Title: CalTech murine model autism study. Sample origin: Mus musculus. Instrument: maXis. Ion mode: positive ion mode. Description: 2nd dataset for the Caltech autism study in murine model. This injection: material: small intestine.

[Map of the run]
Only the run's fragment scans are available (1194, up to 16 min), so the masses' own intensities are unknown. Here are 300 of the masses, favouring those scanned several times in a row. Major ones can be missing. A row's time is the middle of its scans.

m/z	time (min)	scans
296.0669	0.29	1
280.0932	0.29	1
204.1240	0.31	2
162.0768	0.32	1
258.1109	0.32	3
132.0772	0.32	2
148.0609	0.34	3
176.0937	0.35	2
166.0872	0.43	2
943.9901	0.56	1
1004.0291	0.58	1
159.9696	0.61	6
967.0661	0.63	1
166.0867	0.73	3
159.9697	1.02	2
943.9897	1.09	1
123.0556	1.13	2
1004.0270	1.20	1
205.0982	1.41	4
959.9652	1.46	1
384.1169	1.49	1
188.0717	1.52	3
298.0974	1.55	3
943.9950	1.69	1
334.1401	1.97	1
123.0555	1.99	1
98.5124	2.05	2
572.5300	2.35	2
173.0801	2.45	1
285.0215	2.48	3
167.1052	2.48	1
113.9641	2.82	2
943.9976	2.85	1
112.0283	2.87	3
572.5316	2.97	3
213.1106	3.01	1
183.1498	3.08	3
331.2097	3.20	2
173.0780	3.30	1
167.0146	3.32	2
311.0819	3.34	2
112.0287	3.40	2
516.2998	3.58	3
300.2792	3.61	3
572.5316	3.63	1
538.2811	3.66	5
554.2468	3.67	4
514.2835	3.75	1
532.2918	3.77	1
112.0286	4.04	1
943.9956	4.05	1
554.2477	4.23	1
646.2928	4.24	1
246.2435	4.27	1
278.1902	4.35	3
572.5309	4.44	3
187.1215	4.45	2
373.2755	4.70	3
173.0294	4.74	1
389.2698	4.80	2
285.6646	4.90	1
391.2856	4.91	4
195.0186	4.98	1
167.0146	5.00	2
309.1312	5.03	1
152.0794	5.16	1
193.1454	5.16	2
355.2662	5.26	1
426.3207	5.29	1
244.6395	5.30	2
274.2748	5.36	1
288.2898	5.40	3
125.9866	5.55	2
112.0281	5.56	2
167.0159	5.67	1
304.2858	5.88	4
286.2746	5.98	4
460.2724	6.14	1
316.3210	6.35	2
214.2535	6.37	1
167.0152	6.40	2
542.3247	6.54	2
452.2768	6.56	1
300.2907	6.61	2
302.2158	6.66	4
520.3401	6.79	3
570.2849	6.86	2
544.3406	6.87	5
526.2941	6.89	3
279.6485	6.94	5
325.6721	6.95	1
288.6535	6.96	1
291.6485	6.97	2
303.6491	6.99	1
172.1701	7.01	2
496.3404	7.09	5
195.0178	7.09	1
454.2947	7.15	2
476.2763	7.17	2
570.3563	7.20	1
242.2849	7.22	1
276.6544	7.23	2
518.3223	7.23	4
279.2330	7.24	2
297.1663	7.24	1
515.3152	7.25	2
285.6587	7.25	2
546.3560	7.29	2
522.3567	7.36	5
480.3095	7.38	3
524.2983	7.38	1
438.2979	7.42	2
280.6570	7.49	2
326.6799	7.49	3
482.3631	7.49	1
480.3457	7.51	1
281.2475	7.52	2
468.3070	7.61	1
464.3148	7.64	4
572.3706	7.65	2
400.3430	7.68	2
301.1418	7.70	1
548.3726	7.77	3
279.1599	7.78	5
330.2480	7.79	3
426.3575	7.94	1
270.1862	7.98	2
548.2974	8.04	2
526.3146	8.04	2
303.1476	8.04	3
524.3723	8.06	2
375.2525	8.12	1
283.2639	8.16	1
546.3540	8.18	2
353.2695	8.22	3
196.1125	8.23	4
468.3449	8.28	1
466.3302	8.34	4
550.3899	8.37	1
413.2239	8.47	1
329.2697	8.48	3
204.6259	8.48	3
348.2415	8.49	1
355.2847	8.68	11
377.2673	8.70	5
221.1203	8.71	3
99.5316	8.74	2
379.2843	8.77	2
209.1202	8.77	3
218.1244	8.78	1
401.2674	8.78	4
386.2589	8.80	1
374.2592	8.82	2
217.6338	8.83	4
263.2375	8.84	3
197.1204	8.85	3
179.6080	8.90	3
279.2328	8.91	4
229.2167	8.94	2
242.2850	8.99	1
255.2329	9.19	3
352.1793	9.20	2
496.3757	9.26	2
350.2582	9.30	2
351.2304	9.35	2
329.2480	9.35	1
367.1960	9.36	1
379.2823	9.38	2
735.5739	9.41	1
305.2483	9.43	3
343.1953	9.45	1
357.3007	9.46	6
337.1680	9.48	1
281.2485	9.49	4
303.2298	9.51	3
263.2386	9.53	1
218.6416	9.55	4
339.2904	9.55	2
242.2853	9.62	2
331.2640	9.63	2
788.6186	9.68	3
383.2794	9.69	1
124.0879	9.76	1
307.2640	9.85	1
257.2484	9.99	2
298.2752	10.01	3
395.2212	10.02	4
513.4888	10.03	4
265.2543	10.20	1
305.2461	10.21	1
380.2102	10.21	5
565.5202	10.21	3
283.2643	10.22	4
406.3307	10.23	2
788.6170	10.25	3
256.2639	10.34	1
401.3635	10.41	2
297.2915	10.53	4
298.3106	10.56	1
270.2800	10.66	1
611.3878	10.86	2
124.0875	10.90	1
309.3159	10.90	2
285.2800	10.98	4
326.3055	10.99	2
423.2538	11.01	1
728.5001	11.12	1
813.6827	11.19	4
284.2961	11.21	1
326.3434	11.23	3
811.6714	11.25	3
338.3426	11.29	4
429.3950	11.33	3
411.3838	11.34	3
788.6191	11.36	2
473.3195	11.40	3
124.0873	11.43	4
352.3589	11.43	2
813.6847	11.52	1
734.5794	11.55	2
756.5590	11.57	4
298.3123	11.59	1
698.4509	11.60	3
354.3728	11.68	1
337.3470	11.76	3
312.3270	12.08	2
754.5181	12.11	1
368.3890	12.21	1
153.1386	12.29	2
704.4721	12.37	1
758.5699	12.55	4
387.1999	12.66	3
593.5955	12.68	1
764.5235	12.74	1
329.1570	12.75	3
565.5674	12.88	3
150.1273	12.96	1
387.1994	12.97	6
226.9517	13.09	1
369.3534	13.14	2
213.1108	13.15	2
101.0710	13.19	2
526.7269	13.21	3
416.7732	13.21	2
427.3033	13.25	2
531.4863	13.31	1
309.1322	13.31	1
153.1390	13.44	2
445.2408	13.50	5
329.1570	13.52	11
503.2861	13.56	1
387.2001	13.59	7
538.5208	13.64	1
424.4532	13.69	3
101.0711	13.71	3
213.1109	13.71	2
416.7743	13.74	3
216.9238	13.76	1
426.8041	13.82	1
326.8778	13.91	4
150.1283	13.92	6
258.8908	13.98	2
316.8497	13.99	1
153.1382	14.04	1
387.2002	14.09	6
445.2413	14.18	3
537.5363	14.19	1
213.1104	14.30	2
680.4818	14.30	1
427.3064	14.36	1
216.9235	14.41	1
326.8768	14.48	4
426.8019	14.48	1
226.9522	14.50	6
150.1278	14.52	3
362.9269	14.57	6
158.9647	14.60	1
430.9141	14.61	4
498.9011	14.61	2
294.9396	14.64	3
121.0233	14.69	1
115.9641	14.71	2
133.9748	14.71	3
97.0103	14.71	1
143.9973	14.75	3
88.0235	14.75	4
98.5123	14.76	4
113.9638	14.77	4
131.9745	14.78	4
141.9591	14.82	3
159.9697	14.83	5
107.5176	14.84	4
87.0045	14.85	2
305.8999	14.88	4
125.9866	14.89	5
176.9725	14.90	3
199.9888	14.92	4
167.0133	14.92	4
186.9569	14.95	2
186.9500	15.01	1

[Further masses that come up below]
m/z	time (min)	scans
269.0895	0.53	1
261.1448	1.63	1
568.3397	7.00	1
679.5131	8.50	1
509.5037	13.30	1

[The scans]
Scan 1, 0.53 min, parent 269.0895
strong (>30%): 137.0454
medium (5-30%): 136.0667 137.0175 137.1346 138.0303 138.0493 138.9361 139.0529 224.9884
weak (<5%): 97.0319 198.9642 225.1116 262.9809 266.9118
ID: [M+H]+ of C10H12N4O5, probably Inosine, O=c1nc[nH]c2c1ncn2C1OC(CO)C(O)C1O. (p = 0.88). Likely class: Purine nucleosides.
Structure candidates for C10H12N4O5 [M+H]+, most likely first:
  Inosine, O=c1nc[nH]c2c1ncn2C1OC(CO)C(O)C1O 0.88
  not listed 0.12
Annotated peaks:
  137.0454: C5H5N4O+ (piece *n1cnc2c(=O)nc[nH]c21)
  138.0303: C5H4N3O2+

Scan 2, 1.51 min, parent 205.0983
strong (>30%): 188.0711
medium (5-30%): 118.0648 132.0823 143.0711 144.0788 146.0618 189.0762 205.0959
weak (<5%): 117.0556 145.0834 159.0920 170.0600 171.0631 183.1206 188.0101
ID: [M+H]+, C11H12N2O2, NC(Cc1c[nH]c2ccccc12)C(=O)O, Tryptophan [level 2] The spectrum does not separate it from O=C(O)CNCc1c[nH]c2ccccc12.
Annotated peaks:
  118.0648: C8H8N+ loss of C3H5NO2
  159.0920: C10H11N2+ loss of CH2O2
  170.0600: C11H8NO+ loss of H2O + NH3
  188.0711: C11H10NO2+ loss of NH3
  205.0959: precursor

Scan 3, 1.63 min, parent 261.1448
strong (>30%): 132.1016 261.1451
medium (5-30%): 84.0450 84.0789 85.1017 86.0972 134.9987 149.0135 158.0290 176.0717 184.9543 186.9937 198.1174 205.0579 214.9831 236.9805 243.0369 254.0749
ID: Tentatively gamma-Glutamylleucine, CC(C)CC(NC(=O)CCC(N)C(=O)O)C(=O)O or a related isomer (C11H20N2O5, [M+H]+).

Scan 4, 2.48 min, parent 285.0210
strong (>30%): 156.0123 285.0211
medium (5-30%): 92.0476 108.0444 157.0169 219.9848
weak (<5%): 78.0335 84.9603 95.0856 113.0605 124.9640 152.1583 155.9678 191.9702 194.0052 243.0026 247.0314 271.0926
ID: [M+H]+ of C10H9ClN4O2S, probably Sulfachloropyridazine, Nc1ccc(S(=O)(=O)Nc2ccc(Cl)nn2)cc1. (p = 0.75).
Structure candidates for C10H9ClN4O2S [M+H]+, most likely first:
  Sulfachloropyridazine, Nc1ccc(S(=O)(=O)Nc2ccc(Cl)nn2)cc1 0.75
  Sulfaclozine, Nc1ccc(S(=O)(=O)Nc2cncc(Cl)n2)cc1 0.11
  not listed 0.14
Annotated peaks:
  108.0444: C6H6NO+
  155.9678: C6H3ClNS+
  156.0123: C6H6NO2S+ (piece *S(=O)(=O)c1ccc(N)cc1)
  285.0211: precursor

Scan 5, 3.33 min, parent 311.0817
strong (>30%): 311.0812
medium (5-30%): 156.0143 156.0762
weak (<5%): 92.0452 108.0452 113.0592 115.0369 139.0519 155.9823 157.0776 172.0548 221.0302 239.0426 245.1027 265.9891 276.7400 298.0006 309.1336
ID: [M+H]+ of C12H14N4O4S; best candidate, uncertain: Sulfadimethoxine, COc1cc(NS(=O)(=O)c2ccc(N)cc2)nc(OC)n1. (p = 0.56).
Structure candidates for C12H14N4O4S [M+H]+, most likely first:
  Sulfadimethoxine, COc1cc(NS(=O)(=O)c2ccc(N)cc2)nc(OC)n1 0.56
  Sulfadoxine, COc1ncnc(NS(=O)(=O)c2ccc(N)cc2)c1OC 0.15
  sulphamoprine, COc1cc(OC)nc(NS(=O)(=O)c2ccc(N)cc2)n1 0.09
  not listed 0.20
Annotated peaks:
  108.0452: C6H6NO+
  113.0592: C6H9O2+
  156.0762: C6H10N3O2+
  221.0302: C8H5N4O4+ loss of C4H10S
  245.1027: C12H13N4O2+ loss of H2O2S
  311.0812: precursor

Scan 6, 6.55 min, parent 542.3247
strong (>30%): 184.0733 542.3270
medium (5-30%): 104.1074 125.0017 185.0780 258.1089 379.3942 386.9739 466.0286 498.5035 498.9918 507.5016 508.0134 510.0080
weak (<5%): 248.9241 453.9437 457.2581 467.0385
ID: Fragments are those of a lysophosphatidylcholine. Mass fits LPC 20:5, C28H48NO7P, as [M+H]+.
Annotated peaks:
  104.1074: C5H14NO+
  184.0733: C5H15NO4P+
  258.1089: C8H21NO6P+
  542.3270: precursor

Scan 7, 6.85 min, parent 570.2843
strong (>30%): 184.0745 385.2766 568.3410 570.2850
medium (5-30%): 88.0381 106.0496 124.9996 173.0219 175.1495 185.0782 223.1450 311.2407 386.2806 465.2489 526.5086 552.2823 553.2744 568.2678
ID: Tentatively the lipid LPS 22:6 (C28H44NO9P, [M+H]+).

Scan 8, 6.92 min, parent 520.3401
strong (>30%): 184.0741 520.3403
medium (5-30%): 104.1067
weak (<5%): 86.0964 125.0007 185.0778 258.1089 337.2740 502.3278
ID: Lipid: LPC 18:2 (C26H50NO7P, [M+H]+).
Annotated peaks:
  104.1067: C5H14NO+
  125.0007: C2H6O4P+
  502.3278: C26H49NO6P+ loss of H2O
  520.3403: precursor

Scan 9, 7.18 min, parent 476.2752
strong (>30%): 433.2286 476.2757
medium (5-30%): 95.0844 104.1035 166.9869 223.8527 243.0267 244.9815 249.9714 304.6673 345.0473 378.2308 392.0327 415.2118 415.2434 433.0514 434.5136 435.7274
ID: Tentatively the lipid LPE 16:0 (C21H44NO7P, [M+Na]+).

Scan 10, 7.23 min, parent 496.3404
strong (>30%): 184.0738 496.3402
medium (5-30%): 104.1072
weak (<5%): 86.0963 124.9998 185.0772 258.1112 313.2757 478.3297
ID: lysophosphatidylcholine; LPC 16:0; C24H50NO7P; [M+H]+.
Annotated peaks:
  104.1072: C5H14NO+
  124.9998: C2H6O4P+
  478.3297: C24H49NO6P+ loss of H2O
  496.3402: precursor

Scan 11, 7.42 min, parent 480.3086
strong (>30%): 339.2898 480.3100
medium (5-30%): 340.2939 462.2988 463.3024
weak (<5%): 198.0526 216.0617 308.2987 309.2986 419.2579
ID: Fragments are those of a lysophosphatidylethanolamine. Mass fits LPE 18:1, C23H46NO7P, as [M+H]+. The chain is known only by its carbons and double bonds.
Annotated peaks:
  198.0526: C5H13NO5P+
  216.0617: C5H15NO6P+
  339.2898: C21H39O3+
  419.2579: C21H40O6P+ loss of C2H7NO
  462.2988: C23H45NO6P+ loss of H2O
  480.3100: precursor

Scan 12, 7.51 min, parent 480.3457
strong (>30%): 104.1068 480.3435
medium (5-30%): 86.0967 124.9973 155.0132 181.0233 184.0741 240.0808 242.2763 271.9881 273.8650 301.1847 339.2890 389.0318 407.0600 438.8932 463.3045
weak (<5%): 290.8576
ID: Likely the lipid LPC O-16:1 (C24H50NO6P, [M+H]+).

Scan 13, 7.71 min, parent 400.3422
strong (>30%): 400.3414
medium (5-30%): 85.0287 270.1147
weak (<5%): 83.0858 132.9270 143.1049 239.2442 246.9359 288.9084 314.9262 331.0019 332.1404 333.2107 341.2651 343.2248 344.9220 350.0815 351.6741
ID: acylcarnitine; CAR 16:0; C23H45NO4; [M+H]+. The spectrum gives chain length, not branching or attachment site.
Annotated peaks:
  83.0858: C6H11+
  85.0287: C4H5O2+
  341.2651: C20H37O4+ loss of C3H9N
  400.3414: precursor

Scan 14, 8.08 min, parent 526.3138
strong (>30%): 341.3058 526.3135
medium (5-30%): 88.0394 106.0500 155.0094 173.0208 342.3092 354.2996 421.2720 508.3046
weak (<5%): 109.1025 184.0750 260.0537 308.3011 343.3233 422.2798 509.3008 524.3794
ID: Lipid LPS 18:0 (C24H48NO9P, [M+H]+); chains and positions are not fixed. (p = 0.95).
Annotated peaks:
  88.0394: C3H6NO2+
  106.0500: C3H8NO3+
  155.0094: C3H8O5P+
  173.0208: C3H10O6P+
  184.0750: C12H10NO+
  341.3058: C21H41O3+
  354.2996: C21H40NO3+
  421.2720: C21H42O6P+
  508.3046: C24H47NO8P+ loss of H2O
  526.3135: precursor

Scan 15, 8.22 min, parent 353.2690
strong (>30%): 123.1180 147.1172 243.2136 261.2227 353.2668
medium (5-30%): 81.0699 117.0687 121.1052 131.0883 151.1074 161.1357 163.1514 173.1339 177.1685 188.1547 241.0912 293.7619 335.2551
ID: Tentatively the lipid MG 18:3 (C21H36O4, [M+H]+).

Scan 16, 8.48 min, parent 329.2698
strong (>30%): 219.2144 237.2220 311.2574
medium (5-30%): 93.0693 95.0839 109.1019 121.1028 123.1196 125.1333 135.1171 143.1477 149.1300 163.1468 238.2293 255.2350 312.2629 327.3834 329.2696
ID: Likely the lipid MG 16:1 (C19H36O4, [M+H]+). (p = 0.76).
Annotated peaks:
  93.0693: C7H9+
  109.1019: C8H13+
  125.1333: C9H17+
  135.1171: C10H15+
  163.1468: C12H19+
  237.2220: C16H29O+ loss of C3H8O3
  311.2574: C19H35O3+ loss of H2O
  329.2696: precursor

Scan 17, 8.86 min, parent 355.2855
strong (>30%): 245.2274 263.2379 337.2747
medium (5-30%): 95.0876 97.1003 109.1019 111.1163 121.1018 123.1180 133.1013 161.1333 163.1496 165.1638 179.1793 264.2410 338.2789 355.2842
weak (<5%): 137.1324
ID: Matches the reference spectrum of MG 18:2: C21H38O4, ion [M+H]+. Double-bond position and branching are not determined.
Annotated peaks:
  97.1003: C7H13+
  109.1019: C8H13+
  111.1163: C8H15+
  121.1018: C9H13+
  133.1013: C10H13+
  137.1324: C10H17+
  161.1333: C12H17+
  165.1638: C12H21+
  179.1793: C13H23+
  245.2274: C18H29+
  263.2379: C18H31O+ loss of C3H8O3
  337.2747: C21H37O3+ loss of H2O
  355.2842: precursor

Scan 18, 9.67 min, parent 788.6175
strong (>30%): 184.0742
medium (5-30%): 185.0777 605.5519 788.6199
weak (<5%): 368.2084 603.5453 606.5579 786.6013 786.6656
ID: Level 3: PC 36:1 | C44H86NO8P | [M+H]+.

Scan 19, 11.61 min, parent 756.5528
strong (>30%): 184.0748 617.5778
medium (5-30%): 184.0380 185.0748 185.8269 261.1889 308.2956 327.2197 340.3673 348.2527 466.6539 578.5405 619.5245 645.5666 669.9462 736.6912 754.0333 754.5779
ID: Fragments are those of a phosphatidylcholine. Mass fits PC 34:3, C42H78NO8P, as [M+H]+. Sum composition; the individual chains are not resolved.
Annotated peaks:
  184.0748: C12H10NO+
  308.2956: C20H38NO+
  348.2527: C21H34NO3+

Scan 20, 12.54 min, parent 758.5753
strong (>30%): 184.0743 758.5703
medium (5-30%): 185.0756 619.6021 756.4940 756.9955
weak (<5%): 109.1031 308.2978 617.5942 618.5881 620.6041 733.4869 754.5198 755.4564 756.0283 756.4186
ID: Lipid PC 34:2 (C42H80NO8P, [M+H]+); chains and positions are not fixed. (p = 0.92).
Annotated peaks:
  619.6021: C41H79O3+
  758.5703: precursor

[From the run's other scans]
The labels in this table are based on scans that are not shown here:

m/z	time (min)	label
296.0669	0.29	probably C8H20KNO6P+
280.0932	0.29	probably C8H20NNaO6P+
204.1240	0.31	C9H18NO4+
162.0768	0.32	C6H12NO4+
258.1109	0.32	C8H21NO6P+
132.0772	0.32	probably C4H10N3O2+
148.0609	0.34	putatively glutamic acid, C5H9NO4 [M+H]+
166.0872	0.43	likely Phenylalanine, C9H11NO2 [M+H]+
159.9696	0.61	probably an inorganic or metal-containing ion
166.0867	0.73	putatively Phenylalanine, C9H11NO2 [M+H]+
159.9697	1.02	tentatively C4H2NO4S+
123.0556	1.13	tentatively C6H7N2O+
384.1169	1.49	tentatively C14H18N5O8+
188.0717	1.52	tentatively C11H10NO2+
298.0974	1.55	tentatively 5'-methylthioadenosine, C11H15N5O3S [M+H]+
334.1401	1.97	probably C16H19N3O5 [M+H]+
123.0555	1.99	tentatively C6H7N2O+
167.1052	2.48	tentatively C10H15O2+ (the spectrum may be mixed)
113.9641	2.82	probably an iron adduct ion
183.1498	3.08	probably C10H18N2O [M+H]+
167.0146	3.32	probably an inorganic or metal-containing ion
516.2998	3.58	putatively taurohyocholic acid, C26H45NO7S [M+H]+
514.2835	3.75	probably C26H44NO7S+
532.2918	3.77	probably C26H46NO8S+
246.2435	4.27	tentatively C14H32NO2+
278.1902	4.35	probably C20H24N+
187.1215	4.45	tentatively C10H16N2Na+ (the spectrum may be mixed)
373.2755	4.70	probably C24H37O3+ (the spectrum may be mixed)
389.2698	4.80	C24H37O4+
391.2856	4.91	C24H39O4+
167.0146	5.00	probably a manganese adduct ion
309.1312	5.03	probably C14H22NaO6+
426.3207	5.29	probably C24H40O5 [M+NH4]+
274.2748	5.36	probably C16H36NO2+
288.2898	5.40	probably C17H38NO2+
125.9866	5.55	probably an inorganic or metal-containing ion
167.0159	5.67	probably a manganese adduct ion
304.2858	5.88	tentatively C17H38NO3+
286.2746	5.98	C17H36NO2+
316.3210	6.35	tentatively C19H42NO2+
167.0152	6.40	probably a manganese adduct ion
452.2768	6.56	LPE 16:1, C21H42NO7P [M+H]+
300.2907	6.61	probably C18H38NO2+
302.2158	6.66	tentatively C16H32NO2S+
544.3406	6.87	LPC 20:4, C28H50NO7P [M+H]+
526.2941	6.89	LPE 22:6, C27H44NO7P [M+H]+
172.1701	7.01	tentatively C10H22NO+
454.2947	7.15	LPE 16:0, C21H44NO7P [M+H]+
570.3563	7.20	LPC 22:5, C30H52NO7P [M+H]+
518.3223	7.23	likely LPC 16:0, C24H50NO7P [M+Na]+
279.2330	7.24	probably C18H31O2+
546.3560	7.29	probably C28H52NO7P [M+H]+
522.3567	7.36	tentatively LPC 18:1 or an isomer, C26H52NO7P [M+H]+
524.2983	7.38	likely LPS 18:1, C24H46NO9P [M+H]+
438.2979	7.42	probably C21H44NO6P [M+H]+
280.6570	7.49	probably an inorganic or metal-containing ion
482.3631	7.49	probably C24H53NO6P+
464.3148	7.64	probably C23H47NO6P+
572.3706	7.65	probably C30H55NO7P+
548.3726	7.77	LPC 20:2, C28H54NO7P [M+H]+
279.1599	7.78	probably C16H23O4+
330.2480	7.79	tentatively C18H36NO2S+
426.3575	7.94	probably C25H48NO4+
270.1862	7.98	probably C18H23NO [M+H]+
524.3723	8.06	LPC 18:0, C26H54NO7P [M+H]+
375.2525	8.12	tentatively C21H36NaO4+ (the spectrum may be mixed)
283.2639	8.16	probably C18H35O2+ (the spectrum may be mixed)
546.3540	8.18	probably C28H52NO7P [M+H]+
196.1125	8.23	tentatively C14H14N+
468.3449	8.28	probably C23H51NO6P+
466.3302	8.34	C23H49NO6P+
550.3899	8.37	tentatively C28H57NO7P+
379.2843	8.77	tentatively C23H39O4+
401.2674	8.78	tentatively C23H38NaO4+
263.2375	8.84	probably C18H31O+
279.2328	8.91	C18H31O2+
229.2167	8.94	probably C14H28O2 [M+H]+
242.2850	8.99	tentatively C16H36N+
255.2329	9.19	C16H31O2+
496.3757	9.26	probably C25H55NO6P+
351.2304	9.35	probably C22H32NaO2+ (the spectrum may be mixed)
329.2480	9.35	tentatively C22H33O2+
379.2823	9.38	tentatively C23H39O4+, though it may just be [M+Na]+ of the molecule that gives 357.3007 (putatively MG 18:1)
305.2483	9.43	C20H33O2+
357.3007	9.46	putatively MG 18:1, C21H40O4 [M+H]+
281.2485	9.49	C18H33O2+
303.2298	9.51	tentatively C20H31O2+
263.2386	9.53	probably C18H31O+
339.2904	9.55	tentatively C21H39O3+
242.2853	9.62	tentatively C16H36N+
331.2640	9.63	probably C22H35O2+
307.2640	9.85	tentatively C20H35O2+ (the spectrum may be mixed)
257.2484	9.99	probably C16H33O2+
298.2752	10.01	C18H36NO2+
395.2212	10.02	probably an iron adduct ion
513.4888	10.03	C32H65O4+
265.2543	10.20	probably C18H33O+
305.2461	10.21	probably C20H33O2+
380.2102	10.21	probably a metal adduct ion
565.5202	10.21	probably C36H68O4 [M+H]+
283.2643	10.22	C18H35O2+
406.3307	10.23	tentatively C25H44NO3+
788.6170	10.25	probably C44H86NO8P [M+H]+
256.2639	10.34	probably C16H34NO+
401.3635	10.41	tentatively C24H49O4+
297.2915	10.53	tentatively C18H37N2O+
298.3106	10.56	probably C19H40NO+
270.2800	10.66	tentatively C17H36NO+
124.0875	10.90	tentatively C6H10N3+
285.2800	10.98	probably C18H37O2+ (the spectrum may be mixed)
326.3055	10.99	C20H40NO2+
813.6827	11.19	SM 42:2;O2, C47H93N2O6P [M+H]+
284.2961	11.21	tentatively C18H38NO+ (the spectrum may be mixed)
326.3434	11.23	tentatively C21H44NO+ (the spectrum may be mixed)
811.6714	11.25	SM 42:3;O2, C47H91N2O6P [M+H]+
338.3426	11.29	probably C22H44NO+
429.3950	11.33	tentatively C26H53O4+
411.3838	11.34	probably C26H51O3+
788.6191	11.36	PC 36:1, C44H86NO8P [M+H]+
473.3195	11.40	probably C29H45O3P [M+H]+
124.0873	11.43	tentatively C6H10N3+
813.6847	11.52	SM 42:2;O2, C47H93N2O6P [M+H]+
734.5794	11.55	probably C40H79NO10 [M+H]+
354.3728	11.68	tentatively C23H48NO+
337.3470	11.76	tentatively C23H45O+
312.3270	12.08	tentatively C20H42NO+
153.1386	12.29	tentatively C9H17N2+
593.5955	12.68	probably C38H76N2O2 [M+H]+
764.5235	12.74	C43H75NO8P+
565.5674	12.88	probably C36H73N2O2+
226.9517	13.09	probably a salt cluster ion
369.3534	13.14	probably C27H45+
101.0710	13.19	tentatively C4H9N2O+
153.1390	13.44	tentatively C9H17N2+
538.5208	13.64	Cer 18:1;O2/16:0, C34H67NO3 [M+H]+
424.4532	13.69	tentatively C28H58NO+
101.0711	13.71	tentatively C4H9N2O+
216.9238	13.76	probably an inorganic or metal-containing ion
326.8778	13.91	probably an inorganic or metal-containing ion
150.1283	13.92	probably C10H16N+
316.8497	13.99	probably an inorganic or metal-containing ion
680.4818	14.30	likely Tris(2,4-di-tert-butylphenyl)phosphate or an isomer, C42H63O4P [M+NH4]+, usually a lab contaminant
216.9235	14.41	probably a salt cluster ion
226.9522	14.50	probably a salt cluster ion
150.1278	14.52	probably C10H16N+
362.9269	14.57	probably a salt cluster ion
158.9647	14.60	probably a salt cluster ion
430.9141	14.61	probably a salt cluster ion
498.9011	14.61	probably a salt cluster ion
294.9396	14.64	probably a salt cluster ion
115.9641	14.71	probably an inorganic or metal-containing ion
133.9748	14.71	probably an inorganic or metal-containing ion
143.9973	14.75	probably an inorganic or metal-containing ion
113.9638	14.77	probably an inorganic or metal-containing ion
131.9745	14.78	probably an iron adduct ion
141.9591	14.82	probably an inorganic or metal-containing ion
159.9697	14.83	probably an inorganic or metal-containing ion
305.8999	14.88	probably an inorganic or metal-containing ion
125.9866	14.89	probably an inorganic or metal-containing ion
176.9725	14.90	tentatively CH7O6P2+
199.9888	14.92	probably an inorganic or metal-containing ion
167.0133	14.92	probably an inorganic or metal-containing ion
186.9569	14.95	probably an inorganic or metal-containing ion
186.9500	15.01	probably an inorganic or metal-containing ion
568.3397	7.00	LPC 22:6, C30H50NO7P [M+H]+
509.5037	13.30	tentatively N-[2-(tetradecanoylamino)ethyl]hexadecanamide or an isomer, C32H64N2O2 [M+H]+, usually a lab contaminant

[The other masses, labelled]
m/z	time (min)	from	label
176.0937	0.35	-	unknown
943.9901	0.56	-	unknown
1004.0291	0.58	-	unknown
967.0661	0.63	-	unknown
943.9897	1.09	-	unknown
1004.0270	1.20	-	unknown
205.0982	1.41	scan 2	putatively Tryptophan or an isomer, C11H12N2O2 [M+H]+
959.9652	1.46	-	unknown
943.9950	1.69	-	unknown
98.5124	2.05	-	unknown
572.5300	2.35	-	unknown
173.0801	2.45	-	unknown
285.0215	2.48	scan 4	likely Sulfachloropyridazine, C10H9ClN4O2S [M+H]+, often an added standard
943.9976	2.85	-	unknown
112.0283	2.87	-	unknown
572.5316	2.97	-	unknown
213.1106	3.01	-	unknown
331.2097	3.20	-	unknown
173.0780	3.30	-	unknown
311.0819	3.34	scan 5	tentatively Sulfadimethoxine, C12H14N4O4S [M+H]+, often an added standard
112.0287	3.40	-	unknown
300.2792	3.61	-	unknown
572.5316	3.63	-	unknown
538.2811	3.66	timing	probably [M+Na]+ of the molecule that gives 516.2998 (putatively taurohyocholic acid)
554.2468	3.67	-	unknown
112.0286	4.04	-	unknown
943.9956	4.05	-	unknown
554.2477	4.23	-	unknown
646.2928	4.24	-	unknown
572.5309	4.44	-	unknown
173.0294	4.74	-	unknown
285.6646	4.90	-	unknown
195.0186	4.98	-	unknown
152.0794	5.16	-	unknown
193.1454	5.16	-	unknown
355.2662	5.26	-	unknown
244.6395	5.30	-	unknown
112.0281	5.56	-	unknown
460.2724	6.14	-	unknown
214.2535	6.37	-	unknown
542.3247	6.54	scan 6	LPC 20:5, C28H48NO7P [M+H]+
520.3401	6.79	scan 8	LPC 18:2, C26H50NO7P [M+H]+
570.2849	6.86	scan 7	tentatively LPS 22:6, C28H44NO9P [M+H]+
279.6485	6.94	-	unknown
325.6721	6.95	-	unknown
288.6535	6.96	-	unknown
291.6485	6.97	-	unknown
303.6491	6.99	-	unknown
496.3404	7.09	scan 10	LPC 16:0, C24H50NO7P [M+H]+
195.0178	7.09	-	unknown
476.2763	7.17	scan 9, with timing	probably [M+Na]+ of the molecule that gives 454.2947 (LPE 16:0)
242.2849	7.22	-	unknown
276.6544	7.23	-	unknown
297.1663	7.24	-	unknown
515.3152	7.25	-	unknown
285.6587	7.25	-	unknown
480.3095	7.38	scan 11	LPE 18:1, C23H46NO7P [M+H]+
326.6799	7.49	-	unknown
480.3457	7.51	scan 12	likely LPC O-16:1, C24H50NO6P [M+H]+
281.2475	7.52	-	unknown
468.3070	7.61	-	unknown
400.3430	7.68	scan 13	CAR 16:0, C23H45NO4 [M+H]+
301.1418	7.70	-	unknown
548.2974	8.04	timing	probably [M+Na]+ of the molecule that gives 526.3146 (LPS 18:0)
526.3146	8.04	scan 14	LPS 18:0, C24H48NO9P [M+H]+
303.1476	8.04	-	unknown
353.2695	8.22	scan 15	tentatively MG 18:3, C21H36O4 [M+H]+
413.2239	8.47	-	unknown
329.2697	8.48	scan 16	likely MG 16:1, C19H36O4 [M+H]+
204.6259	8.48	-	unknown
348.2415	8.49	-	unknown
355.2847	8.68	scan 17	putatively MG 18:2, C21H38O4 [M+H]+
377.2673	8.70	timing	probably [M+Na]+ of the molecule that gives 355.2847 (putatively MG 18:2)
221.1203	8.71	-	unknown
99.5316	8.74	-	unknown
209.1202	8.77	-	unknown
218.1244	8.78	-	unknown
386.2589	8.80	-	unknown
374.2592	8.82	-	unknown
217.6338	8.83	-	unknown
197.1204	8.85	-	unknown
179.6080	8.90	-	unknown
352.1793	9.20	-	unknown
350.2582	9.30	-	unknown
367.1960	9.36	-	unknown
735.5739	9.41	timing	probably [2M+Na]+ of the molecule that gives 357.3007 (putatively MG 18:1)
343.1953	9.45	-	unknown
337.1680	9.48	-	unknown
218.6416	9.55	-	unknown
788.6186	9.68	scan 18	PC 36:1, C44H86NO8P [M+H]+
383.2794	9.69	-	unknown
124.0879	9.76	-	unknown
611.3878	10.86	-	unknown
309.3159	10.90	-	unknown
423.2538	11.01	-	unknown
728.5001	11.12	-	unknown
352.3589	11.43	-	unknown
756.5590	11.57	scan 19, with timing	PC 34:3, C42H78NO8P [M+H]+, though it may just be [M+Na]+ of the molecule that gives 734.5794 (C40H79NO10)
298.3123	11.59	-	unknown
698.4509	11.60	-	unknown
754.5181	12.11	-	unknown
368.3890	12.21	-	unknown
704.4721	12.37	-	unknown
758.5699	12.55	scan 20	PC 34:2, C42H80NO8P [M+H]+
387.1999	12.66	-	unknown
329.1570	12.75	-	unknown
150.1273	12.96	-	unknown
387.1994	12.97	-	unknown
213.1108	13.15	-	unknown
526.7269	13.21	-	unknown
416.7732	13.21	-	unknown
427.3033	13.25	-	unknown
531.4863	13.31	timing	probably [M+Na]+ of the molecule that gives 509.5037 (C32H64N2O2), usually a lab contaminant
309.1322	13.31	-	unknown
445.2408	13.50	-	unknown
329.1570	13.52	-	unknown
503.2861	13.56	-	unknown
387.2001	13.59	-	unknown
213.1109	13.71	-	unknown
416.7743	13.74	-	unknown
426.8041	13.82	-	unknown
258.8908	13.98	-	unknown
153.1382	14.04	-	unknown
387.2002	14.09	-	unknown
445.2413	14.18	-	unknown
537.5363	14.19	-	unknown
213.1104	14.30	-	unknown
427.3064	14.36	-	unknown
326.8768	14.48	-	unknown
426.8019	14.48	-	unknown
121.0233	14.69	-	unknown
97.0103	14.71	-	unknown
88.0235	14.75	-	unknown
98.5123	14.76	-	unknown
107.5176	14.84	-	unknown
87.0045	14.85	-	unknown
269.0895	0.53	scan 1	likely Inosine, C10H12N4O5 [M+H]+
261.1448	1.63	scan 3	tentatively gamma-Glutamylleucine or an isomer, C11H20N2O5 [M+H]+
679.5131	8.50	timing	probably [2M+Na]+ of the molecule that gives 329.2697 (likely MG 16:1)

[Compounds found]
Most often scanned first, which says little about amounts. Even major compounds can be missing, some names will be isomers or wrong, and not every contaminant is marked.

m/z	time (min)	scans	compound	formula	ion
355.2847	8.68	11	putatively MG 18:2	C21H38O4	[M+H]+
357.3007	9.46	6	putatively MG 18:1	C21H40O4	[M+H]+
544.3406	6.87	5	LPC 20:4	C28H50NO7P	[M+H]+
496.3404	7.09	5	LPC 16:0	C24H50NO7P	[M+H]+
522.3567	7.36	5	tentatively LPC 18:1 or an isomer	C26H52NO7P	[M+H]+
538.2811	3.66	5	putatively taurohyocholic acid	C26H45NO7S	probably [M+Na]+
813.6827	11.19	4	SM 42:2;O2	C47H93N2O6P	[M+H]+
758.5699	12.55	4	PC 34:2	C42H80NO8P	[M+H]+
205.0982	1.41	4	putatively Tryptophan or an isomer	C11H12N2O2	[M+H]+
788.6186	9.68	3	PC 36:1	C44H86NO8P	[M+H]+
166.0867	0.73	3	putatively Phenylalanine	C9H11NO2	[M+H]+
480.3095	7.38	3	LPE 18:1	C23H46NO7P	[M+H]+
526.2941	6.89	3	LPE 22:6	C27H44NO7P	[M+H]+
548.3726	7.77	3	LPC 20:2	C28H54NO7P	[M+H]+
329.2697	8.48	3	likely MG 16:1	C19H36O4	[M+H]+
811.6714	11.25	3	SM 42:3;O2	C47H91N2O6P	[M+H]+
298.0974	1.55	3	tentatively 5'-methylthioadenosine	C11H15N5O3S	[M+H]+
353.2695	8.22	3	tentatively MG 18:3	C21H36O4	[M+H]+
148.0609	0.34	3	putatively glutamic acid	C5H9NO4	[M+H]+
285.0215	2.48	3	likely Sulfachloropyridazine, often an added standard	C10H9ClN4O2S	[M+H]+
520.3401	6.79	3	LPC 18:2	C26H50NO7P	[M+H]+
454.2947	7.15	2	LPE 16:0	C21H44NO7P	[M+H]+
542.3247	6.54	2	LPC 20:5	C28H48NO7P	[M+H]+
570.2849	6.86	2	tentatively LPS 22:6	C28H44NO9P	[M+H]+
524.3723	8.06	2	LPC 18:0	C26H54NO7P	[M+H]+
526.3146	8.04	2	LPS 18:0	C24H48NO9P	[M+H]+
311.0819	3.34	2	tentatively Sulfadimethoxine, often an added standard	C12H14N4O4S	[M+H]+
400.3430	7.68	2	CAR 16:0	C23H45NO4	[M+H]+
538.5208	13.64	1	Cer 18:1;O2/16:0	C34H67NO3	[M+H]+
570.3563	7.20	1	LPC 22:5	C30H52NO7P	[M+H]+
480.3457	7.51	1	likely LPC O-16:1	C24H50NO6P	[M+H]+
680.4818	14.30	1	likely Tris(2,4-di-tert-butylphenyl)phosphate or an isomer, usually a lab contaminant	C42H63O4P	[M+NH4]+
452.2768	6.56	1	LPE 16:1	C21H42NO7P	[M+H]+
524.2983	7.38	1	likely LPS 18:1	C24H46NO9P	[M+H]+
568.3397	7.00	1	LPC 22:6	C30H50NO7P	[M+H]+
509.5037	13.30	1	tentatively N-[2-(tetradecanoylamino)ethyl]hexadecanamide or an isomer, usually a lab contaminant	C32H64N2O2	[M+H]+
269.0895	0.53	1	likely Inosine	C10H12N4O5	[M+H]+
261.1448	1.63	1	tentatively gamma-Glutamylleucine or an isomer	C11H20N2O5	[M+H]+